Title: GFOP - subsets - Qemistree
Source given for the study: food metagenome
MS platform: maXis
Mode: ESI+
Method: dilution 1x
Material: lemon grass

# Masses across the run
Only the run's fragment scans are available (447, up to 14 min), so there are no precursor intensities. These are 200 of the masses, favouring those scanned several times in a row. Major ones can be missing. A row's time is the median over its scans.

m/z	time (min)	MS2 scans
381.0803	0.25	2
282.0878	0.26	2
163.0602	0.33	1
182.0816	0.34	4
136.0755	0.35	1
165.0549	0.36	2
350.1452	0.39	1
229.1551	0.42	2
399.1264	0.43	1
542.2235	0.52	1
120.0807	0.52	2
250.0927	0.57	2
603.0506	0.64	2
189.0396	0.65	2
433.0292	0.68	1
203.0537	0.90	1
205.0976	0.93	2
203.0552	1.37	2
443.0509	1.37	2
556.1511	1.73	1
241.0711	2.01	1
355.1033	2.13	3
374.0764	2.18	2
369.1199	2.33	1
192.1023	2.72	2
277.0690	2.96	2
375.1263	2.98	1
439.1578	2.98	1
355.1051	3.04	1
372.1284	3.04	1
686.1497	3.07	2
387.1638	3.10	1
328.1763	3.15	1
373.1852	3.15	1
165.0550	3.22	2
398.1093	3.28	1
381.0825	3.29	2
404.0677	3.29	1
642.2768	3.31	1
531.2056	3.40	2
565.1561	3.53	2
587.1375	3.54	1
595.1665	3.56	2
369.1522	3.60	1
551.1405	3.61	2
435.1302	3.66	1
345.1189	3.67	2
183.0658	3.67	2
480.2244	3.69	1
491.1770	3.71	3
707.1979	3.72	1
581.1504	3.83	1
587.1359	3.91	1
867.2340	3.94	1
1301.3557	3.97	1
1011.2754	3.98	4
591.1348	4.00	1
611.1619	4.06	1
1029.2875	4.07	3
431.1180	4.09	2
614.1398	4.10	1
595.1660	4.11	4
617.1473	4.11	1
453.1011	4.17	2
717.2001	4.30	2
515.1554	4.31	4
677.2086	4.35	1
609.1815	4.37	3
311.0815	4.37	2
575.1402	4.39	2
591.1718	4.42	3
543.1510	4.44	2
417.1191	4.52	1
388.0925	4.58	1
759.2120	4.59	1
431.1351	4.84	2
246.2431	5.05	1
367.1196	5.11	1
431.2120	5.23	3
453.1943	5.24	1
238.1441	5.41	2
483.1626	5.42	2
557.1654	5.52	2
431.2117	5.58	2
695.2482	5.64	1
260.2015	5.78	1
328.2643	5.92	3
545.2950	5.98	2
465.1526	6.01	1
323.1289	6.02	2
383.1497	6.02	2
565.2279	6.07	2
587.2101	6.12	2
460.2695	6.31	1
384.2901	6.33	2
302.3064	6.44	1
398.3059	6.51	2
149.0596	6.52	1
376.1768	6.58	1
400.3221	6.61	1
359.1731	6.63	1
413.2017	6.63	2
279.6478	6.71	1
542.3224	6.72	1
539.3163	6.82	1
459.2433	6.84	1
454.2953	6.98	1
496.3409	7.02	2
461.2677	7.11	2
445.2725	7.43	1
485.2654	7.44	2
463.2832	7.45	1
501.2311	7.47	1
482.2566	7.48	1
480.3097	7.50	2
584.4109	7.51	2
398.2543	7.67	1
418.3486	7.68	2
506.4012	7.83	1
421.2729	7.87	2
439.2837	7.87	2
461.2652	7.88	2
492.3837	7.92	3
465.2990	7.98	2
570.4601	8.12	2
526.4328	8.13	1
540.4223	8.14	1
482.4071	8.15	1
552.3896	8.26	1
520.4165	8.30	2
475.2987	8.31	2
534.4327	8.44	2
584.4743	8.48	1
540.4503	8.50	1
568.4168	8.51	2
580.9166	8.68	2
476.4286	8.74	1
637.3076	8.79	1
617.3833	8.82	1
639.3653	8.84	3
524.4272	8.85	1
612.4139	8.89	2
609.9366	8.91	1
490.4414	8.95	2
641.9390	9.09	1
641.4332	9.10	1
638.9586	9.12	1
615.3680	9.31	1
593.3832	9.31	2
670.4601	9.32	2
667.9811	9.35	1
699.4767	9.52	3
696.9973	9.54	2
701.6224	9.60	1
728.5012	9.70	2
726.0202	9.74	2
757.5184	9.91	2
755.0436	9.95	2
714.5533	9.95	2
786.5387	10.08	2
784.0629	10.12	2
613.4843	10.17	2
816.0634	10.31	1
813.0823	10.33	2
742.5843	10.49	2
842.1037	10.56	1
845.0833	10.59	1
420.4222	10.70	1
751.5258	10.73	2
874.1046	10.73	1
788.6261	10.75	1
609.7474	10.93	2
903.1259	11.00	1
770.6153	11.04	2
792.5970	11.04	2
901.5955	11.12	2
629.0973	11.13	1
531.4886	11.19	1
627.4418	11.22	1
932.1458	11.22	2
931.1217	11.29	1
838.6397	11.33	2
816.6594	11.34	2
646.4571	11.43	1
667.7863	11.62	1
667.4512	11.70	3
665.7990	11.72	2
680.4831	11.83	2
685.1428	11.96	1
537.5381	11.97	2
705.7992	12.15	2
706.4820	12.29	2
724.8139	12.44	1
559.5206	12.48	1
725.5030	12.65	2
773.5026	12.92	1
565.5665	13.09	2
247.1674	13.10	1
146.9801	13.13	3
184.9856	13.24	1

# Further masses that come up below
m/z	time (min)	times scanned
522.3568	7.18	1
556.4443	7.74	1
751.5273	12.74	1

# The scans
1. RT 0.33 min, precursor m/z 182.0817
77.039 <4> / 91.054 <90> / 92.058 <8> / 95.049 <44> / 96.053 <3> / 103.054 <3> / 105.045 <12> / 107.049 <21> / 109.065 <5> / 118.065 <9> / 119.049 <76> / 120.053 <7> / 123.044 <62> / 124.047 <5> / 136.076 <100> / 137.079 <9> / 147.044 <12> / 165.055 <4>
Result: [M+H]+ of Tyrosine (C9H11NO3); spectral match. NC(Cc1ccc(O)cc1)C(=O)O Regioisomers cannot be ruled out by MS2.
Peak assignments:
- 165.055 = C9H9O3+
- 147.044 = C9H7O2+
- 136.076 = C8H10NO+ tyrosine immonium
- 123.044 = C7H7O2+
- 119.049 = C8H7O+
- 118.065 = C8H8N+
- 109.065 = C7H9O+ (*Cc1ccc(O)cc1)
- 107.049 = C7H7O+ hydroxybenzyl
- 103.054 = C8H7+
- 95.049 = C6H7O+ (*c1ccc(O)cc1)
- 91.054 = C7H7+ benzyl/tropylium
- 77.039 = C6H5+ phenyl

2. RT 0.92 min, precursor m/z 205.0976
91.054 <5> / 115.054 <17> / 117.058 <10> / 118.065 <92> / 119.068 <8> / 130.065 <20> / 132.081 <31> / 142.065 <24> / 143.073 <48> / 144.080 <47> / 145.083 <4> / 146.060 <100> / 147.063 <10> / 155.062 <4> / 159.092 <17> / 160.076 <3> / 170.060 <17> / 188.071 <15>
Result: Level 2: Tryptophan | C11H12N2O2 | [M+H]+ | NC(Cc1c[nH]c2ccccc12)C(=O)O.
Peak assignments:
- 188.071 = C11H10NO2+
- 170.060 = C11H8NO+
- 159.092 = C10H11N2+ tryptophan immonium
- 146.060 = C9H8NO+
- 144.080 = C10H10N+
- 143.073 = C10H9N+•
- 142.065 = C10H8N+
- 132.081 = C9H10N+ (*Cc1c[nH]c2ccccc12)
- 130.065 = C9H8N+ indolylmethyl (quinolinium)
- 118.065 = C8H8N+ (*c1c[nH]c2ccccc12)
- 117.058 = C8H7N+•
- 115.054 = C9H7+
- 91.054 = C7H7+

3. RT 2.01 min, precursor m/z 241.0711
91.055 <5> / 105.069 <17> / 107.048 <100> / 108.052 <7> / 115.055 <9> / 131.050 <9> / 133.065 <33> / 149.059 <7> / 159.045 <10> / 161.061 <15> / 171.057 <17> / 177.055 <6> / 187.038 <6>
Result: Tentatively Eucomic acid, O=C(O)CC(O)(Cc1ccc(O)cc1)C(=O)O (C11H12O6, [M+H]+).
Peak assignments:
- 177.055 = C10H9O3+
- 149.059 = C9H9O2+
- 133.065 = C9H9O+
- 131.050 = C9H7O+
- 115.055 = C9H7+
- 107.048 = C7H7O+
- 105.069 = C8H9+
- 91.055 = C7H7+
Possible structures for C11H12O6 [M+H]+ (probability):
- Eucomic acid, O=C(O)CC(O)(Cc1ccc(O)cc1)C(=O)O 0.61
- 2-hydroxy-2-[2-(4-hydroxyphenyl)ethyl]propanedioic acid, O=C(O)C(O)(CCc1ccc(O)cc1)C(=O)O 0.04
- O=C(O)C(Cc1ccc(O)c(CO)c1)C(=O)O 0.03
- not listed 0.32

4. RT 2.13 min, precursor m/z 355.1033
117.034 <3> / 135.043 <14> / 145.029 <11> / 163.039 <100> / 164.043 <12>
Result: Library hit: Chlorogenic Acid; C16H18O9; [M+H]+; O=C(C=Cc1ccc(O)c(O)c1)OC1CC(O)(C(=O)O)CC(O)C1O. The spectrum does not separate it from Cryptochlorogenic acid (O=C(C=Cc1ccc(O)c(O)c1)OC1C(O)CC(O)(C(=O)O)CC1O).
Peak assignments:
- 163.039 = C9H7O3+
- 145.029 = C9H5O2+
- 135.043 = C8H7O2+
- 117.034 = C8H5O+

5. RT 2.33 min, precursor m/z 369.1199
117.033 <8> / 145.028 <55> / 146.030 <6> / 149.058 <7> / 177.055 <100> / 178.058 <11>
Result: Putatively 4-Feruloylquinic acid (C17H20O9, [M+H]+): C1(O)CC(O)(C(=O)O)CC(O)C1OC(=O)C=Cc1ccc(O)c(OC)c1 Alternative with the same formula: 3-O-Feruloylquinic acid (COc1cc(C=CC(=O)OC2CC(O)(C(=O)O)CC(O)C2O)ccc1O).
Peak assignments:
- 177.055 = C10H9O3+
- 145.028 = C9H5O2+
- 117.033 = C8H5O+

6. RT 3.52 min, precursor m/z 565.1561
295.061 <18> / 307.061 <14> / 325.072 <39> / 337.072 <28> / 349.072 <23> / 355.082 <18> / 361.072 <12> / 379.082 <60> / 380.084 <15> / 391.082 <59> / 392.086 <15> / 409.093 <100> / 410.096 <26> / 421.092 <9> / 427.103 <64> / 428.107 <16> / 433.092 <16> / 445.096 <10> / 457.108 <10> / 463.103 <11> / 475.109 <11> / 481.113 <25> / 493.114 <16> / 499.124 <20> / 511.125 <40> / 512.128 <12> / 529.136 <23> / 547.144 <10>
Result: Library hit: Isoschaftoside; C26H28O14; [M+H]+; O=c1cc(-c2ccc(O)cc2)oc2c(C3OC(CO)C(O)C(O)C3O)c(O)c(C3OCC(O)C(O)C3O)c(O)c12. Could also be Schaftoside (O=c1cc(-c2ccc(O)cc2)oc2c(C3OCC(O)C(O)C3O)c(O)c(C3OC(CO)C(O)C(O)C3O)c(O)c12).
Peak assignments:
- 529.136 = C26H25O12+
- 511.125 = C26H23O11+
- 499.124 = C25H23O11+
- 493.114 = C26H21O10+
- 481.113 = C25H21O10+
- 475.109 = C19H23O14+
- 463.103 = C25H19O9+
- 445.096 = C18H21O13+
- 433.092 = C24H17O8+
- 427.103 = C22H19O9+
- 421.092 = C23H17O8+
- 355.082 = C19H15O7+
- 337.072 = C19H13O6+
- 325.072 = C18H13O6+
- 307.061 = C18H11O5+
- 295.061 = C17H11O5+

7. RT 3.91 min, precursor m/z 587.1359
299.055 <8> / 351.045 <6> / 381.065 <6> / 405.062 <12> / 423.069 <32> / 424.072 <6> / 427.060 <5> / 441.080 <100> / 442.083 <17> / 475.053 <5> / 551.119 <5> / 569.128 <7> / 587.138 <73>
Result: [M+Na]+ of C26H28O14; a weak lead is 6-C-[2-O-rhamnopyranosyl-(1''->2')]-xylopyranosylluteolin, CC1OC(OC2C(c3c(O)cc4oc(-c5ccc(O)c(O)c5)cc(=O)c4c3O)OCC(O)C2O)C(O)C(O)C1O or something close to it.
Peak assignments:
- 587.138 = C26H28NaO14+ (precursor)
- 569.128 = C26H26NaO13+
- 441.080 = C20H18NaO10+
- 423.069 = C20H16NaO9+
- 405.062 = C13H18NaO13+
- 299.055 = C16H11O6+

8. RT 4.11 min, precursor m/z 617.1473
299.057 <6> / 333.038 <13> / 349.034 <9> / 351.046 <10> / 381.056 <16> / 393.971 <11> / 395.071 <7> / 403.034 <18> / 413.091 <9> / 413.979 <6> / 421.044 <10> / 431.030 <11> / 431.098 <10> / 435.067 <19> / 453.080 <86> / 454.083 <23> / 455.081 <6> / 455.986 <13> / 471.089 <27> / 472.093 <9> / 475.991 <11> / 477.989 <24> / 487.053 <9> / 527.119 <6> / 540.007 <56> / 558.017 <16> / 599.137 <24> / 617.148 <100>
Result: [M+Na]+ of C27H30O15; a weak lead is Orientin 2''-O-rhamnoside, CC1OC(OC2C(c3c(O)cc(O)c4c(=O)cc(-c5ccc(O)c(O)c5)oc34)OC(CO)C(O)C2O)C(O)C(O)C1O or something close to it.
Peak assignments:
- 617.148 = C27H30NaO15+ (precursor)
- 599.137 = C27H28NaO14+
- 527.119 = C26H23O12+
- 471.089 = C21H20NaO11+
- 453.080 = C21H18NaO10+
- 435.067 = C21H16NaO9+
- 431.098 = C21H19O10+
- 381.056 = C18H14NaO8+
- 351.046 = C17H12NaO7+
- 349.034 = C17H10NaO7+
- 299.057 = C7H16NaO11+

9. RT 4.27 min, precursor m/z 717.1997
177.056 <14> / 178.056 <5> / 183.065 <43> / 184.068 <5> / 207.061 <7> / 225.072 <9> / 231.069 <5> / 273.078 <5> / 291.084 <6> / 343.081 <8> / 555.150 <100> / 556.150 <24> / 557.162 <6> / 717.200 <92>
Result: [M+Na]+ of C32H38O17; probably 1,2-Diferuloylgentiobiose, COc1cc(C=CC(=O)OC2OC(COC3OC(CO)C(O)C(O)C3O)C(O)C(O)C2OC(=O)C=Cc2ccc(O)c(OC)c2)ccc1O or a near isomer. This scan alone may not settle the call.
Peak assignments:
- 717.200 = C32H38NaO17+ (precursor)
- 557.162 = C26H30NaO12+
- 555.150 = C28H27O12+
- 343.081 = C18H15O7+
- 291.084 = C13H16NaO6+
- 225.072 = C9H14NaO5+
- 183.065 = C9H11O4+

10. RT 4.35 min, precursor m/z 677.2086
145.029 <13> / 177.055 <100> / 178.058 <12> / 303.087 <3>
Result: [M+H-H2O]+ of C32H38O17: helonioside A, COc1cc(C=CC(=O)OCC2OC(CO)(OC3OC(CO)C(O)C(O)C3O)C(OC(=O)C=Cc3ccc(O)c(OC)c3)C2O)ccc1O, or an isomer much like it.
Peak assignments:
- 177.055 = C10H9O3+
- 145.029 = C9H5O2+

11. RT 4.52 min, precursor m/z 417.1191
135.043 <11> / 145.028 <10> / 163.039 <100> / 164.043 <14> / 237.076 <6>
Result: [M+H]+ of C21H20O9; a weak lead is O=C(C=Cc1ccc(O)c(O)c1)OCC(O)COC(=O)C=Cc1ccc(O)c(O)c1 or something close to it.
Peak assignments:
- 237.076 = C12H13O5+
- 163.039 = C9H7O3+
- 145.028 = C9H5O2+
- 135.043 = C8H7O2+
Possible structures for C21H20O9 [M+H]+ (probability):
- O=C(C=Cc1ccc(O)c(O)c1)OCC(O)COC(=O)C=Cc1ccc(O)c(O)c1 0.31
- O=C(C=Cc1ccc(O)c(O)c1)OCC(CO)OC(=O)C=Cc1ccc(O)c(O)c1 0.14
- not listed 0.55

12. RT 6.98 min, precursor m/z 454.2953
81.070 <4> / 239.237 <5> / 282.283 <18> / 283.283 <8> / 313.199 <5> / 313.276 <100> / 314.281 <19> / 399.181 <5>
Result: Lipid: LPE 16:0 (C21H44NO7P, [M+H]+).
Peak assignments:
- 239.237 = C16H31O+
- 81.070 = C6H9+

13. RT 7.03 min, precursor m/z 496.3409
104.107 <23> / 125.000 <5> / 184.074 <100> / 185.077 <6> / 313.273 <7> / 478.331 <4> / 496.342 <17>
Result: [M+H]+ of LPC 16:0, C24H50NO7P (rule-based lipid annotation). The spectrum gives chain length, not branching or attachment site.
Peak assignments:
- 496.342 = C24H51NO7P+ (precursor)
- 478.331 = C24H49NO6P+
- 313.273 = C19H37O3+
- 184.074 = C5H15NO4P+
- 125.000 = C2H6O4P+
- 104.107 = C5H14NO+

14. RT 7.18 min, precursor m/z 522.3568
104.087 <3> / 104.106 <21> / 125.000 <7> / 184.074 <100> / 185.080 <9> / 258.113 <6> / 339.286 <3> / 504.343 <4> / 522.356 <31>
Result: Fragments are those of a lysophosphatidylcholine. Mass fits LPC 18:1, C26H52NO7P, as [M+H]+.
Peak assignments:
- 522.356 = C26H53NO7P+ (precursor)
- 184.074 = C5H15NO4P+
- 125.000 = C2H6O4P+
- 104.106 = C5H14NO+

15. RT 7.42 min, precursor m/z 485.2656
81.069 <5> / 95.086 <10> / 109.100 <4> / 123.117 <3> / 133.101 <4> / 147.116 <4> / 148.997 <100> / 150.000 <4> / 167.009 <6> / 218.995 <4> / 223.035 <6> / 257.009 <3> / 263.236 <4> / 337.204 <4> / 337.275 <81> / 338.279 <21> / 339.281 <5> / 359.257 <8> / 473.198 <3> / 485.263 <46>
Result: [M+Na]+ of C23H43O7P; a weak lead is CCCCCC=CCC=CCCCCCCCC(=O)OCC(O)COP(=O)(O)OCC or something close to it. Class: Glycerophospholipids.
Peak assignments:
- 485.263 = C23H43NaO7P+ (precursor)
- 359.257 = C21H36NaO3+
- 337.275 = C21H37O3+
- 167.009 = C2H9NaO5P+
- 148.997 = C2H7NaO4P+
- 133.101 = C10H13+
- 95.086 = C7H11+
- 81.069 = C6H9+
Possible structures for C23H43O7P [M+Na]+ (probability):
- CCCCCC=CCC=CCCCCCCCC(=O)OCC(O)COP(=O)(O)OCC 0.35
- CCCCCC=CCC=CCCCCCCCC(=O)OCC(O)COP(=O)(OC)OC (in silico) 0.07
- not listed 0.58

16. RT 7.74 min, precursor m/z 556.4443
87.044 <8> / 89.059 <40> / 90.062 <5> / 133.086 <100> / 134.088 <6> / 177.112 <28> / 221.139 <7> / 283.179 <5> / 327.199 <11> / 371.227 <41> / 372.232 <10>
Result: [M+NH4]+ of C28H58O9; probably Octaethylene glycol monododecyl ether, CCCCCCCCCCCCOCCOCCOCCOCCOCCOCCOCCOCCO or a near isomer.
Peak assignments:
- 371.227 = C16H35O9+
- 221.139 = C10H21O5+
- 177.112 = C8H17O4+
- 133.086 = C6H13O3+
- 89.059 = C4H9O2+
- 87.044 = C4H7O2+

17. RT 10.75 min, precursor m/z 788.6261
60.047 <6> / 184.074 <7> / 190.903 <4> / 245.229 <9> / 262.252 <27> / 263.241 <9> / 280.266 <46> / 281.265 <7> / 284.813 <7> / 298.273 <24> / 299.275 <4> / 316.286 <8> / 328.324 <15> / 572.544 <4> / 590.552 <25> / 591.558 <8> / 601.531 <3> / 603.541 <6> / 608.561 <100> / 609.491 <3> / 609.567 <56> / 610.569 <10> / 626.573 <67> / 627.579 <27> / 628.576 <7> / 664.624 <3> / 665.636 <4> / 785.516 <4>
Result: A weak lead: HexCer 38:1;O4, C44H85NO10, [M+H]+.
Peak assignments:
- 626.573 = C38H76NO5+
- 608.561 = C38H74NO4+
- 590.552 = C38H72NO3+
- 298.273 = C18H36NO2+
- 262.252 = C18H32N+

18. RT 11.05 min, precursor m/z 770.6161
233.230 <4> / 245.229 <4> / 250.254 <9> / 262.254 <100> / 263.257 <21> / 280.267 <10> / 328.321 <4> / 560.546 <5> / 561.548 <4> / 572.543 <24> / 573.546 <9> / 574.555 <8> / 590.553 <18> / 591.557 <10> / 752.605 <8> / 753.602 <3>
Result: Lipid HexCer 38:2;O3 (C44H83NO9, [M+H]+); chains and positions are not fixed.
Peak assignments:
- 752.605 = C44H82NO8+
- 590.553 = C38H72NO3+
- 574.555 = C38H72NO2+
- 328.321 = C20H42NO2+
- 262.254 = C18H32N+

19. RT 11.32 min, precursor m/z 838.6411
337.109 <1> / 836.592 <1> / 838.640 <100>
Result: A weak lead: HexCer 40:1;O4, C46H89NO10, [M+Na]+. This ion alone may not settle the call.
Peak assignments:
- 838.640 = C46H89NNaO10+ (precursor)
- 337.109 = C11H22NaO10+

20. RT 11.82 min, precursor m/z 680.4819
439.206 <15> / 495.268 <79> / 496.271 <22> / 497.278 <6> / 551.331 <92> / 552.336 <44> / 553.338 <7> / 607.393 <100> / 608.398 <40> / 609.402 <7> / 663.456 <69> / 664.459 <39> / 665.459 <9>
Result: [M+NH4]+ of C42H63O4P, probably Tris(2,4-di-tert-butylphenyl)phosphate, CC(C)(C)c1ccc(OP(=O)(Oc2ccc(C(C)(C)C)cc2C(C)(C)C)Oc2ccc(C(C)(C)C)cc2C(C)(C)C)c(C(C)(C)C)c1. Class: Organic phosphoric acids and derivatives.
Peak assignments:
- 664.459 = C42H65O4P+•
- 663.456 = C42H64O4P+
- 607.393 = C38H56O4P+
- 551.331 = C34H48O4P+
Possible structures for C42H63O4P [M+NH4]+ (probability):
- Tris(2,4-di-tert-butylphenyl)phosphate, CC(C)(C)c1ccc(OP(=O)(Oc2ccc(C(C)(C)C)cc2C(C)(C)C)Oc2ccc(C(C)(C)C)cc2C(C)(C)C)c(C(C)(C)C)c1 0.80
- not listed 0.20

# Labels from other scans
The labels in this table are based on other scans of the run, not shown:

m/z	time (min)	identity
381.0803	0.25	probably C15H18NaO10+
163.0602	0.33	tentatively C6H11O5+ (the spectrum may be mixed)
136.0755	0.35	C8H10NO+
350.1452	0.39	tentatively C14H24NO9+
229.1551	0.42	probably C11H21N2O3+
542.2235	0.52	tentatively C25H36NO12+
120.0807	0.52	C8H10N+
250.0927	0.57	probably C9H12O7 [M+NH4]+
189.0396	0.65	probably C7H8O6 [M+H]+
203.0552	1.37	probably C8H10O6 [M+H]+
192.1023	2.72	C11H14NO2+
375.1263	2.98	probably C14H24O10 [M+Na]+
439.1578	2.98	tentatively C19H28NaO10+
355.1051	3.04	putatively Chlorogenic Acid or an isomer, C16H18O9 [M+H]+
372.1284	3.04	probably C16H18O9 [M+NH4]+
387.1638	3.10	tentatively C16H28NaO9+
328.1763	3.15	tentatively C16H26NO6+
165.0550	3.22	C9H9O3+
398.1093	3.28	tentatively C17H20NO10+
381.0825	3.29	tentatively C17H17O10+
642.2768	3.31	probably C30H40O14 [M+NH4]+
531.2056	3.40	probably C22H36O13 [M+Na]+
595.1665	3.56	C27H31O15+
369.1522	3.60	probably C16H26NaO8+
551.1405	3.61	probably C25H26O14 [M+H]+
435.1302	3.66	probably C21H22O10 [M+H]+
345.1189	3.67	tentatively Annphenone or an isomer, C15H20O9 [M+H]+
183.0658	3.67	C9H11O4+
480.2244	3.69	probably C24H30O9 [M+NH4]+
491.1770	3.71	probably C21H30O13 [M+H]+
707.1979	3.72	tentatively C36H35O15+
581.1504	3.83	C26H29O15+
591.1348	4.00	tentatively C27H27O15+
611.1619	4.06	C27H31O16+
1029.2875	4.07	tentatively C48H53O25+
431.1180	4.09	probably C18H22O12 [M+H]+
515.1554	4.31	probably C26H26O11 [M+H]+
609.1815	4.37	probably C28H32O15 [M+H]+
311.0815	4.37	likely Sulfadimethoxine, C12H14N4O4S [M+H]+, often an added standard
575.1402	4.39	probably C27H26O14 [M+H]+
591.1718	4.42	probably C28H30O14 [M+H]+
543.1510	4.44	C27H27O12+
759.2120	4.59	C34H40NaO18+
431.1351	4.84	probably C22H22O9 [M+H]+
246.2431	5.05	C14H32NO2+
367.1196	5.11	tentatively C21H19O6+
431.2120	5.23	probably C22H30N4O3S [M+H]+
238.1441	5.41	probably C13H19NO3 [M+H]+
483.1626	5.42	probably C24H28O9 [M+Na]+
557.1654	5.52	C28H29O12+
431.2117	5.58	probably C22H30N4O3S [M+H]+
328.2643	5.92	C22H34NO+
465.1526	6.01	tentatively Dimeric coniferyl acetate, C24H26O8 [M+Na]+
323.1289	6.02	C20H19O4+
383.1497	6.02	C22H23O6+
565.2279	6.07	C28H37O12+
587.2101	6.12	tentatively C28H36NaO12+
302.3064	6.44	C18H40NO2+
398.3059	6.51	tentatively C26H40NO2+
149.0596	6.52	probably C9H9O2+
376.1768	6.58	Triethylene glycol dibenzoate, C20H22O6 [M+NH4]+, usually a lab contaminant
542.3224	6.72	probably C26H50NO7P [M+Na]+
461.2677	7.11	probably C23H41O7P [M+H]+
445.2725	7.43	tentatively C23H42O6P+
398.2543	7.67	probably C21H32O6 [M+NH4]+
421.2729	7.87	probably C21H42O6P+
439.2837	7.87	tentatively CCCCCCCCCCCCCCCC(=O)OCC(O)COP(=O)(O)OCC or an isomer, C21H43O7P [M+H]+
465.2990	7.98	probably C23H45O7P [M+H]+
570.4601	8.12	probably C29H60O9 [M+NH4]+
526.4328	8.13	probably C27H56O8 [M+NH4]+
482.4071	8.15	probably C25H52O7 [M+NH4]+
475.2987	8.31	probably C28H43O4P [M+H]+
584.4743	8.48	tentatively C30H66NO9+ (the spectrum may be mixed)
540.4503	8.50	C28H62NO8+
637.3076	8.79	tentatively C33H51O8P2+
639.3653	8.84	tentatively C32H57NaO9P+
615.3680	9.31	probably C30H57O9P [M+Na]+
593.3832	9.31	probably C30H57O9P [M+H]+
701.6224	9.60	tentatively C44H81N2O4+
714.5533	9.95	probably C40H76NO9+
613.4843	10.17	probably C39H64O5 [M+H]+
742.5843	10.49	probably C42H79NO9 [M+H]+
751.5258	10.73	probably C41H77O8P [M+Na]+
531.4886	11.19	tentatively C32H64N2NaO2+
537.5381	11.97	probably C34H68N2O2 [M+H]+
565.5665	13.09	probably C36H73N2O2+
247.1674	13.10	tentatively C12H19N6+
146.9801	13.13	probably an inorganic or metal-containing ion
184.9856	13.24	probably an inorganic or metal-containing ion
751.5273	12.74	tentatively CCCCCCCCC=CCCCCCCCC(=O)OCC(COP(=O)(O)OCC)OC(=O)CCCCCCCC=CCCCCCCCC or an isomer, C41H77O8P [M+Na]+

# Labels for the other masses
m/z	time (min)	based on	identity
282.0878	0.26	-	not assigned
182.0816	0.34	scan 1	putatively Tyrosine, C9H11NO3 [M+H]+
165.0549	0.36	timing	probably [M+H-NH3]+ of the molecule that gives 182.0816 (putatively Tyrosine)
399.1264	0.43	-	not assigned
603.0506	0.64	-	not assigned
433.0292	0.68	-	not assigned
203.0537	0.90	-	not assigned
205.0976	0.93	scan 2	putatively Tryptophan, C11H12N2O2 [M+H]+
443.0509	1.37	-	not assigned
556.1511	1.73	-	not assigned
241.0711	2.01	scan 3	tentatively Eucomic acid, C11H12O6 [M+H]+
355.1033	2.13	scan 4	putatively Chlorogenic Acid or an isomer, C16H18O9 [M+H]+
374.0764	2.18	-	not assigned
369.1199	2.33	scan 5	putatively 4-Feruloylquinic acid or an isomer, C17H20O9 [M+H]+
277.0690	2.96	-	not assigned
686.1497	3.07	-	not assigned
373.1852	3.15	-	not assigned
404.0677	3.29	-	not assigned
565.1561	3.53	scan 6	putatively Isoschaftoside or an isomer, C26H28O14 [M+H]+
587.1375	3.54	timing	probably [M+Na]+ of the molecule that gives 565.1561 (putatively Isoschaftoside or an isomer)
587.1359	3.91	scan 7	tentatively 6-C-[2-O-rhamnopyranosyl-(1''->2')]-xylopyranosylluteolin or an isomer, C26H28O14 [M+Na]+
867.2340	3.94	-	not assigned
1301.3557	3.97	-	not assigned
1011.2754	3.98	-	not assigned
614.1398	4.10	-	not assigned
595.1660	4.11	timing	probably [M+H]+ of the molecule that gives 617.1473 (tentatively Orientin 2''-O-rhamnoside or an isomer)
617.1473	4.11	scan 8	tentatively Orientin 2''-O-rhamnoside or an isomer, C27H30O15 [M+Na]+
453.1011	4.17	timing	probably [M+Na]+ of the molecule that gives 431.1180 (C18H22O12)
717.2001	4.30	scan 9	likely 1,2-Diferuloylgentiobiose or an isomer, C32H38O17 [M+Na]+
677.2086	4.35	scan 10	helonioside A or an isomer, C32H38O17 [M+H-H2O]+
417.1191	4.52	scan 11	tentatively O=C(C=Cc1ccc(O)c(O)c1)OCC(O)COC(=O)C=Cc1ccc(O)c(O)c1 or an isomer, C21H20O9 [M+H]+
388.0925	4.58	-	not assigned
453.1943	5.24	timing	probably [M+Na]+ of the molecule that gives 431.2120 (C22H30N4O3S)
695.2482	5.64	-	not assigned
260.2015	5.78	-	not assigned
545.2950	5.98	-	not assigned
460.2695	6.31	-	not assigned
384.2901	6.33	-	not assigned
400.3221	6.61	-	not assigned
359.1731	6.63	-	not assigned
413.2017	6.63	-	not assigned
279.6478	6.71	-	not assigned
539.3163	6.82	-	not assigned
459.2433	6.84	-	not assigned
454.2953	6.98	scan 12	LPE 16:0, C21H44NO7P [M+H]+
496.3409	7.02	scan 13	LPC 16:0, C24H50NO7P [M+H]+
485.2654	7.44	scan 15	tentatively CCCCCC=CCC=CCCCCCCCC(=O)OCC(O)COP(=O)(O)OCC or an isomer, C23H43O7P [M+Na]+
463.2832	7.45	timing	probably [M+H]+ of the molecule that gives 485.2654 (tentatively CCCCCC=CCC=CCCCCCCCC(=O)OCC(O)COP(=O)(O)OCC or an isomer)
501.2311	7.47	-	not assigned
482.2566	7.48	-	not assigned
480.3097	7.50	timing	probably [M+NH4]+ of the molecule that gives 485.2654 (tentatively CCCCCC=CCC=CCCCCCCCC(=O)OCC(O)COP(=O)(O)OCC or an isomer)
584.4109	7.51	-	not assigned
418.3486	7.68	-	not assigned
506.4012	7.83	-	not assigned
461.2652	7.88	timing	probably [M+Na]+ of the molecule that gives 439.2837 (tentatively CCCCCCCCCCCCCCCC(=O)OCC(O)COP(=O)(O)OCC or an isomer)
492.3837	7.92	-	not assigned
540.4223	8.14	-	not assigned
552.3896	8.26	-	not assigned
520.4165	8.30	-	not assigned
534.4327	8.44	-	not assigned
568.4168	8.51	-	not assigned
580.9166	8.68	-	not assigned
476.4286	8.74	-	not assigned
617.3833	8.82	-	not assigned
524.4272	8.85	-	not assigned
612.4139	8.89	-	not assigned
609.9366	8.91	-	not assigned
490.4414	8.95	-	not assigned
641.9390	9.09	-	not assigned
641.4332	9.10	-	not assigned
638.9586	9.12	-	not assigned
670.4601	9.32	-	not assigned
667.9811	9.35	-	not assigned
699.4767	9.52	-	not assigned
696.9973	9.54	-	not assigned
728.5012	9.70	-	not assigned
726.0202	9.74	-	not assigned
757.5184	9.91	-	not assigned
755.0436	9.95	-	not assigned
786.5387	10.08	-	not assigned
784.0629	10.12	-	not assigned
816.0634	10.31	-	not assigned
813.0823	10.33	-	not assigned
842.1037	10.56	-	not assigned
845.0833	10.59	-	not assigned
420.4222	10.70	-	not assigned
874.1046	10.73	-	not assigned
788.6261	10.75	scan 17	tentatively HexCer 38:1;O4, C44H85NO10 [M+H]+
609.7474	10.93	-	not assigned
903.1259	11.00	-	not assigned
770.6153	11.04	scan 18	HexCer 38:2;O3, C44H83NO9 [M+H]+
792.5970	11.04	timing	probably [M+Na]+ of the molecule that gives 770.6153 (HexCer 38:2;O3)
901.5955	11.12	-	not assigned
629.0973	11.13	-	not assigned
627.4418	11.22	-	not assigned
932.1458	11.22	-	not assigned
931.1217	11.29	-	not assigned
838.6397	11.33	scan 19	tentatively HexCer 40:1;O4, C46H89NO10 [M+Na]+
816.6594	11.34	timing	probably [M+H]+ of the molecule that gives 838.6397 (tentatively HexCer 40:1;O4)
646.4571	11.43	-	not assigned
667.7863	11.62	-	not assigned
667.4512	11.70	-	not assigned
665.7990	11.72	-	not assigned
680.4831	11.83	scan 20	likely Tris(2,4-di-tert-butylphenyl)phosphate, C42H63O4P [M+NH4]+, usually a lab contaminant
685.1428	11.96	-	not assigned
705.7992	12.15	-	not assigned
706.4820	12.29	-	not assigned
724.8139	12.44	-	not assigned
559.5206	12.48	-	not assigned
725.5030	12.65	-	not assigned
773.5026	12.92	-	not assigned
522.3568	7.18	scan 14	LPC 18:1, C26H52NO7P [M+H]+
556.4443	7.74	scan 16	likely Octaethylene glycol monododecyl ether or an isomer, C28H58O9 [M+NH4]+, usually a lab contaminant

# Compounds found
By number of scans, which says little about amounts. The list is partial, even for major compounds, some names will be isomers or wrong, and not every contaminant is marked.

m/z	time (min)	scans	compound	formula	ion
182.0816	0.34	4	putatively Tyrosine	C9H11NO3	[M+H]+
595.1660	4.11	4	tentatively Orientin 2''-O-rhamnoside or an isomer	C27H30O15	probably [M+H]+
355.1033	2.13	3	putatively Chlorogenic Acid or an isomer	C16H18O9	[M+H]+
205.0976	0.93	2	putatively Tryptophan	C11H12N2O2	[M+H]+
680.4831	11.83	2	likely Tris(2,4-di-tert-butylphenyl)phosphate, usually a lab contaminant	C42H63O4P	[M+NH4]+
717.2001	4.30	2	likely 1,2-Diferuloylgentiobiose or an isomer	C32H38O17	[M+Na]+
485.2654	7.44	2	tentatively CCCCCC=CCC=CCCCCCCCC(=O)OCC(O)COP(=O)(O)OCC or an isomer	C23H43O7P	[M+Na]+
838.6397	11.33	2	tentatively HexCer 40:1;O4	C46H89NO10	[M+Na]+
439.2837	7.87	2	tentatively CCCCCCCCCCCCCCCC(=O)OCC(O)COP(=O)(O)OCC or an isomer	C21H43O7P	[M+H]+
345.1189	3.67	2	tentatively Annphenone or an isomer	C15H20O9	[M+H]+
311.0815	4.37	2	likely Sulfadimethoxine, often an added standard	C12H14N4O4S	[M+H]+
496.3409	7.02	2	LPC 16:0	C24H50NO7P	[M+H]+
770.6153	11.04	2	HexCer 38:2;O3	C44H83NO9	[M+H]+
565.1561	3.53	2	putatively Isoschaftoside or an isomer	C26H28O14	[M+H]+
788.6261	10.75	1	tentatively HexCer 38:1;O4	C44H85NO10	[M+H]+
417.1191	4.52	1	tentatively O=C(C=Cc1ccc(O)c(O)c1)OCC(O)COC(=O)C=Cc1ccc(O)c(O)c1 or an isomer	C21H20O9	[M+H]+
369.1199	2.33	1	putatively 4-Feruloylquinic acid or an isomer	C17H20O9	[M+H]+
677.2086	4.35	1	helonioside A or an isomer	C32H38O17	[M+H-H2O]+
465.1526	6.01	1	tentatively Dimeric coniferyl acetate	C24H26O8	[M+Na]+
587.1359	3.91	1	tentatively 6-C-[2-O-rhamnopyranosyl-(1''->2')]-xylopyranosylluteolin or an isomer	C26H28O14	[M+Na]+
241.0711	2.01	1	tentatively Eucomic acid	C11H12O6	[M+H]+
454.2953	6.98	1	LPE 16:0	C21H44NO7P	[M+H]+
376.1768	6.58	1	Triethylene glycol dibenzoate, usually a lab contaminant	C20H22O6	[M+NH4]+
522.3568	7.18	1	LPC 18:1	C26H52NO7P	[M+H]+
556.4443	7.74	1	likely Octaethylene glycol monododecyl ether or an isomer, usually a lab contaminant	C28H58O9	[M+NH4]+
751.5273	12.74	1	tentatively CCCCCCCCC=CCCCCCCCC(=O)OCC(COP(=O)(O)OCC)OC(=O)CCCCCCCC=CCCCCCCCC or an isomer	C41H77O8P	[M+Na]+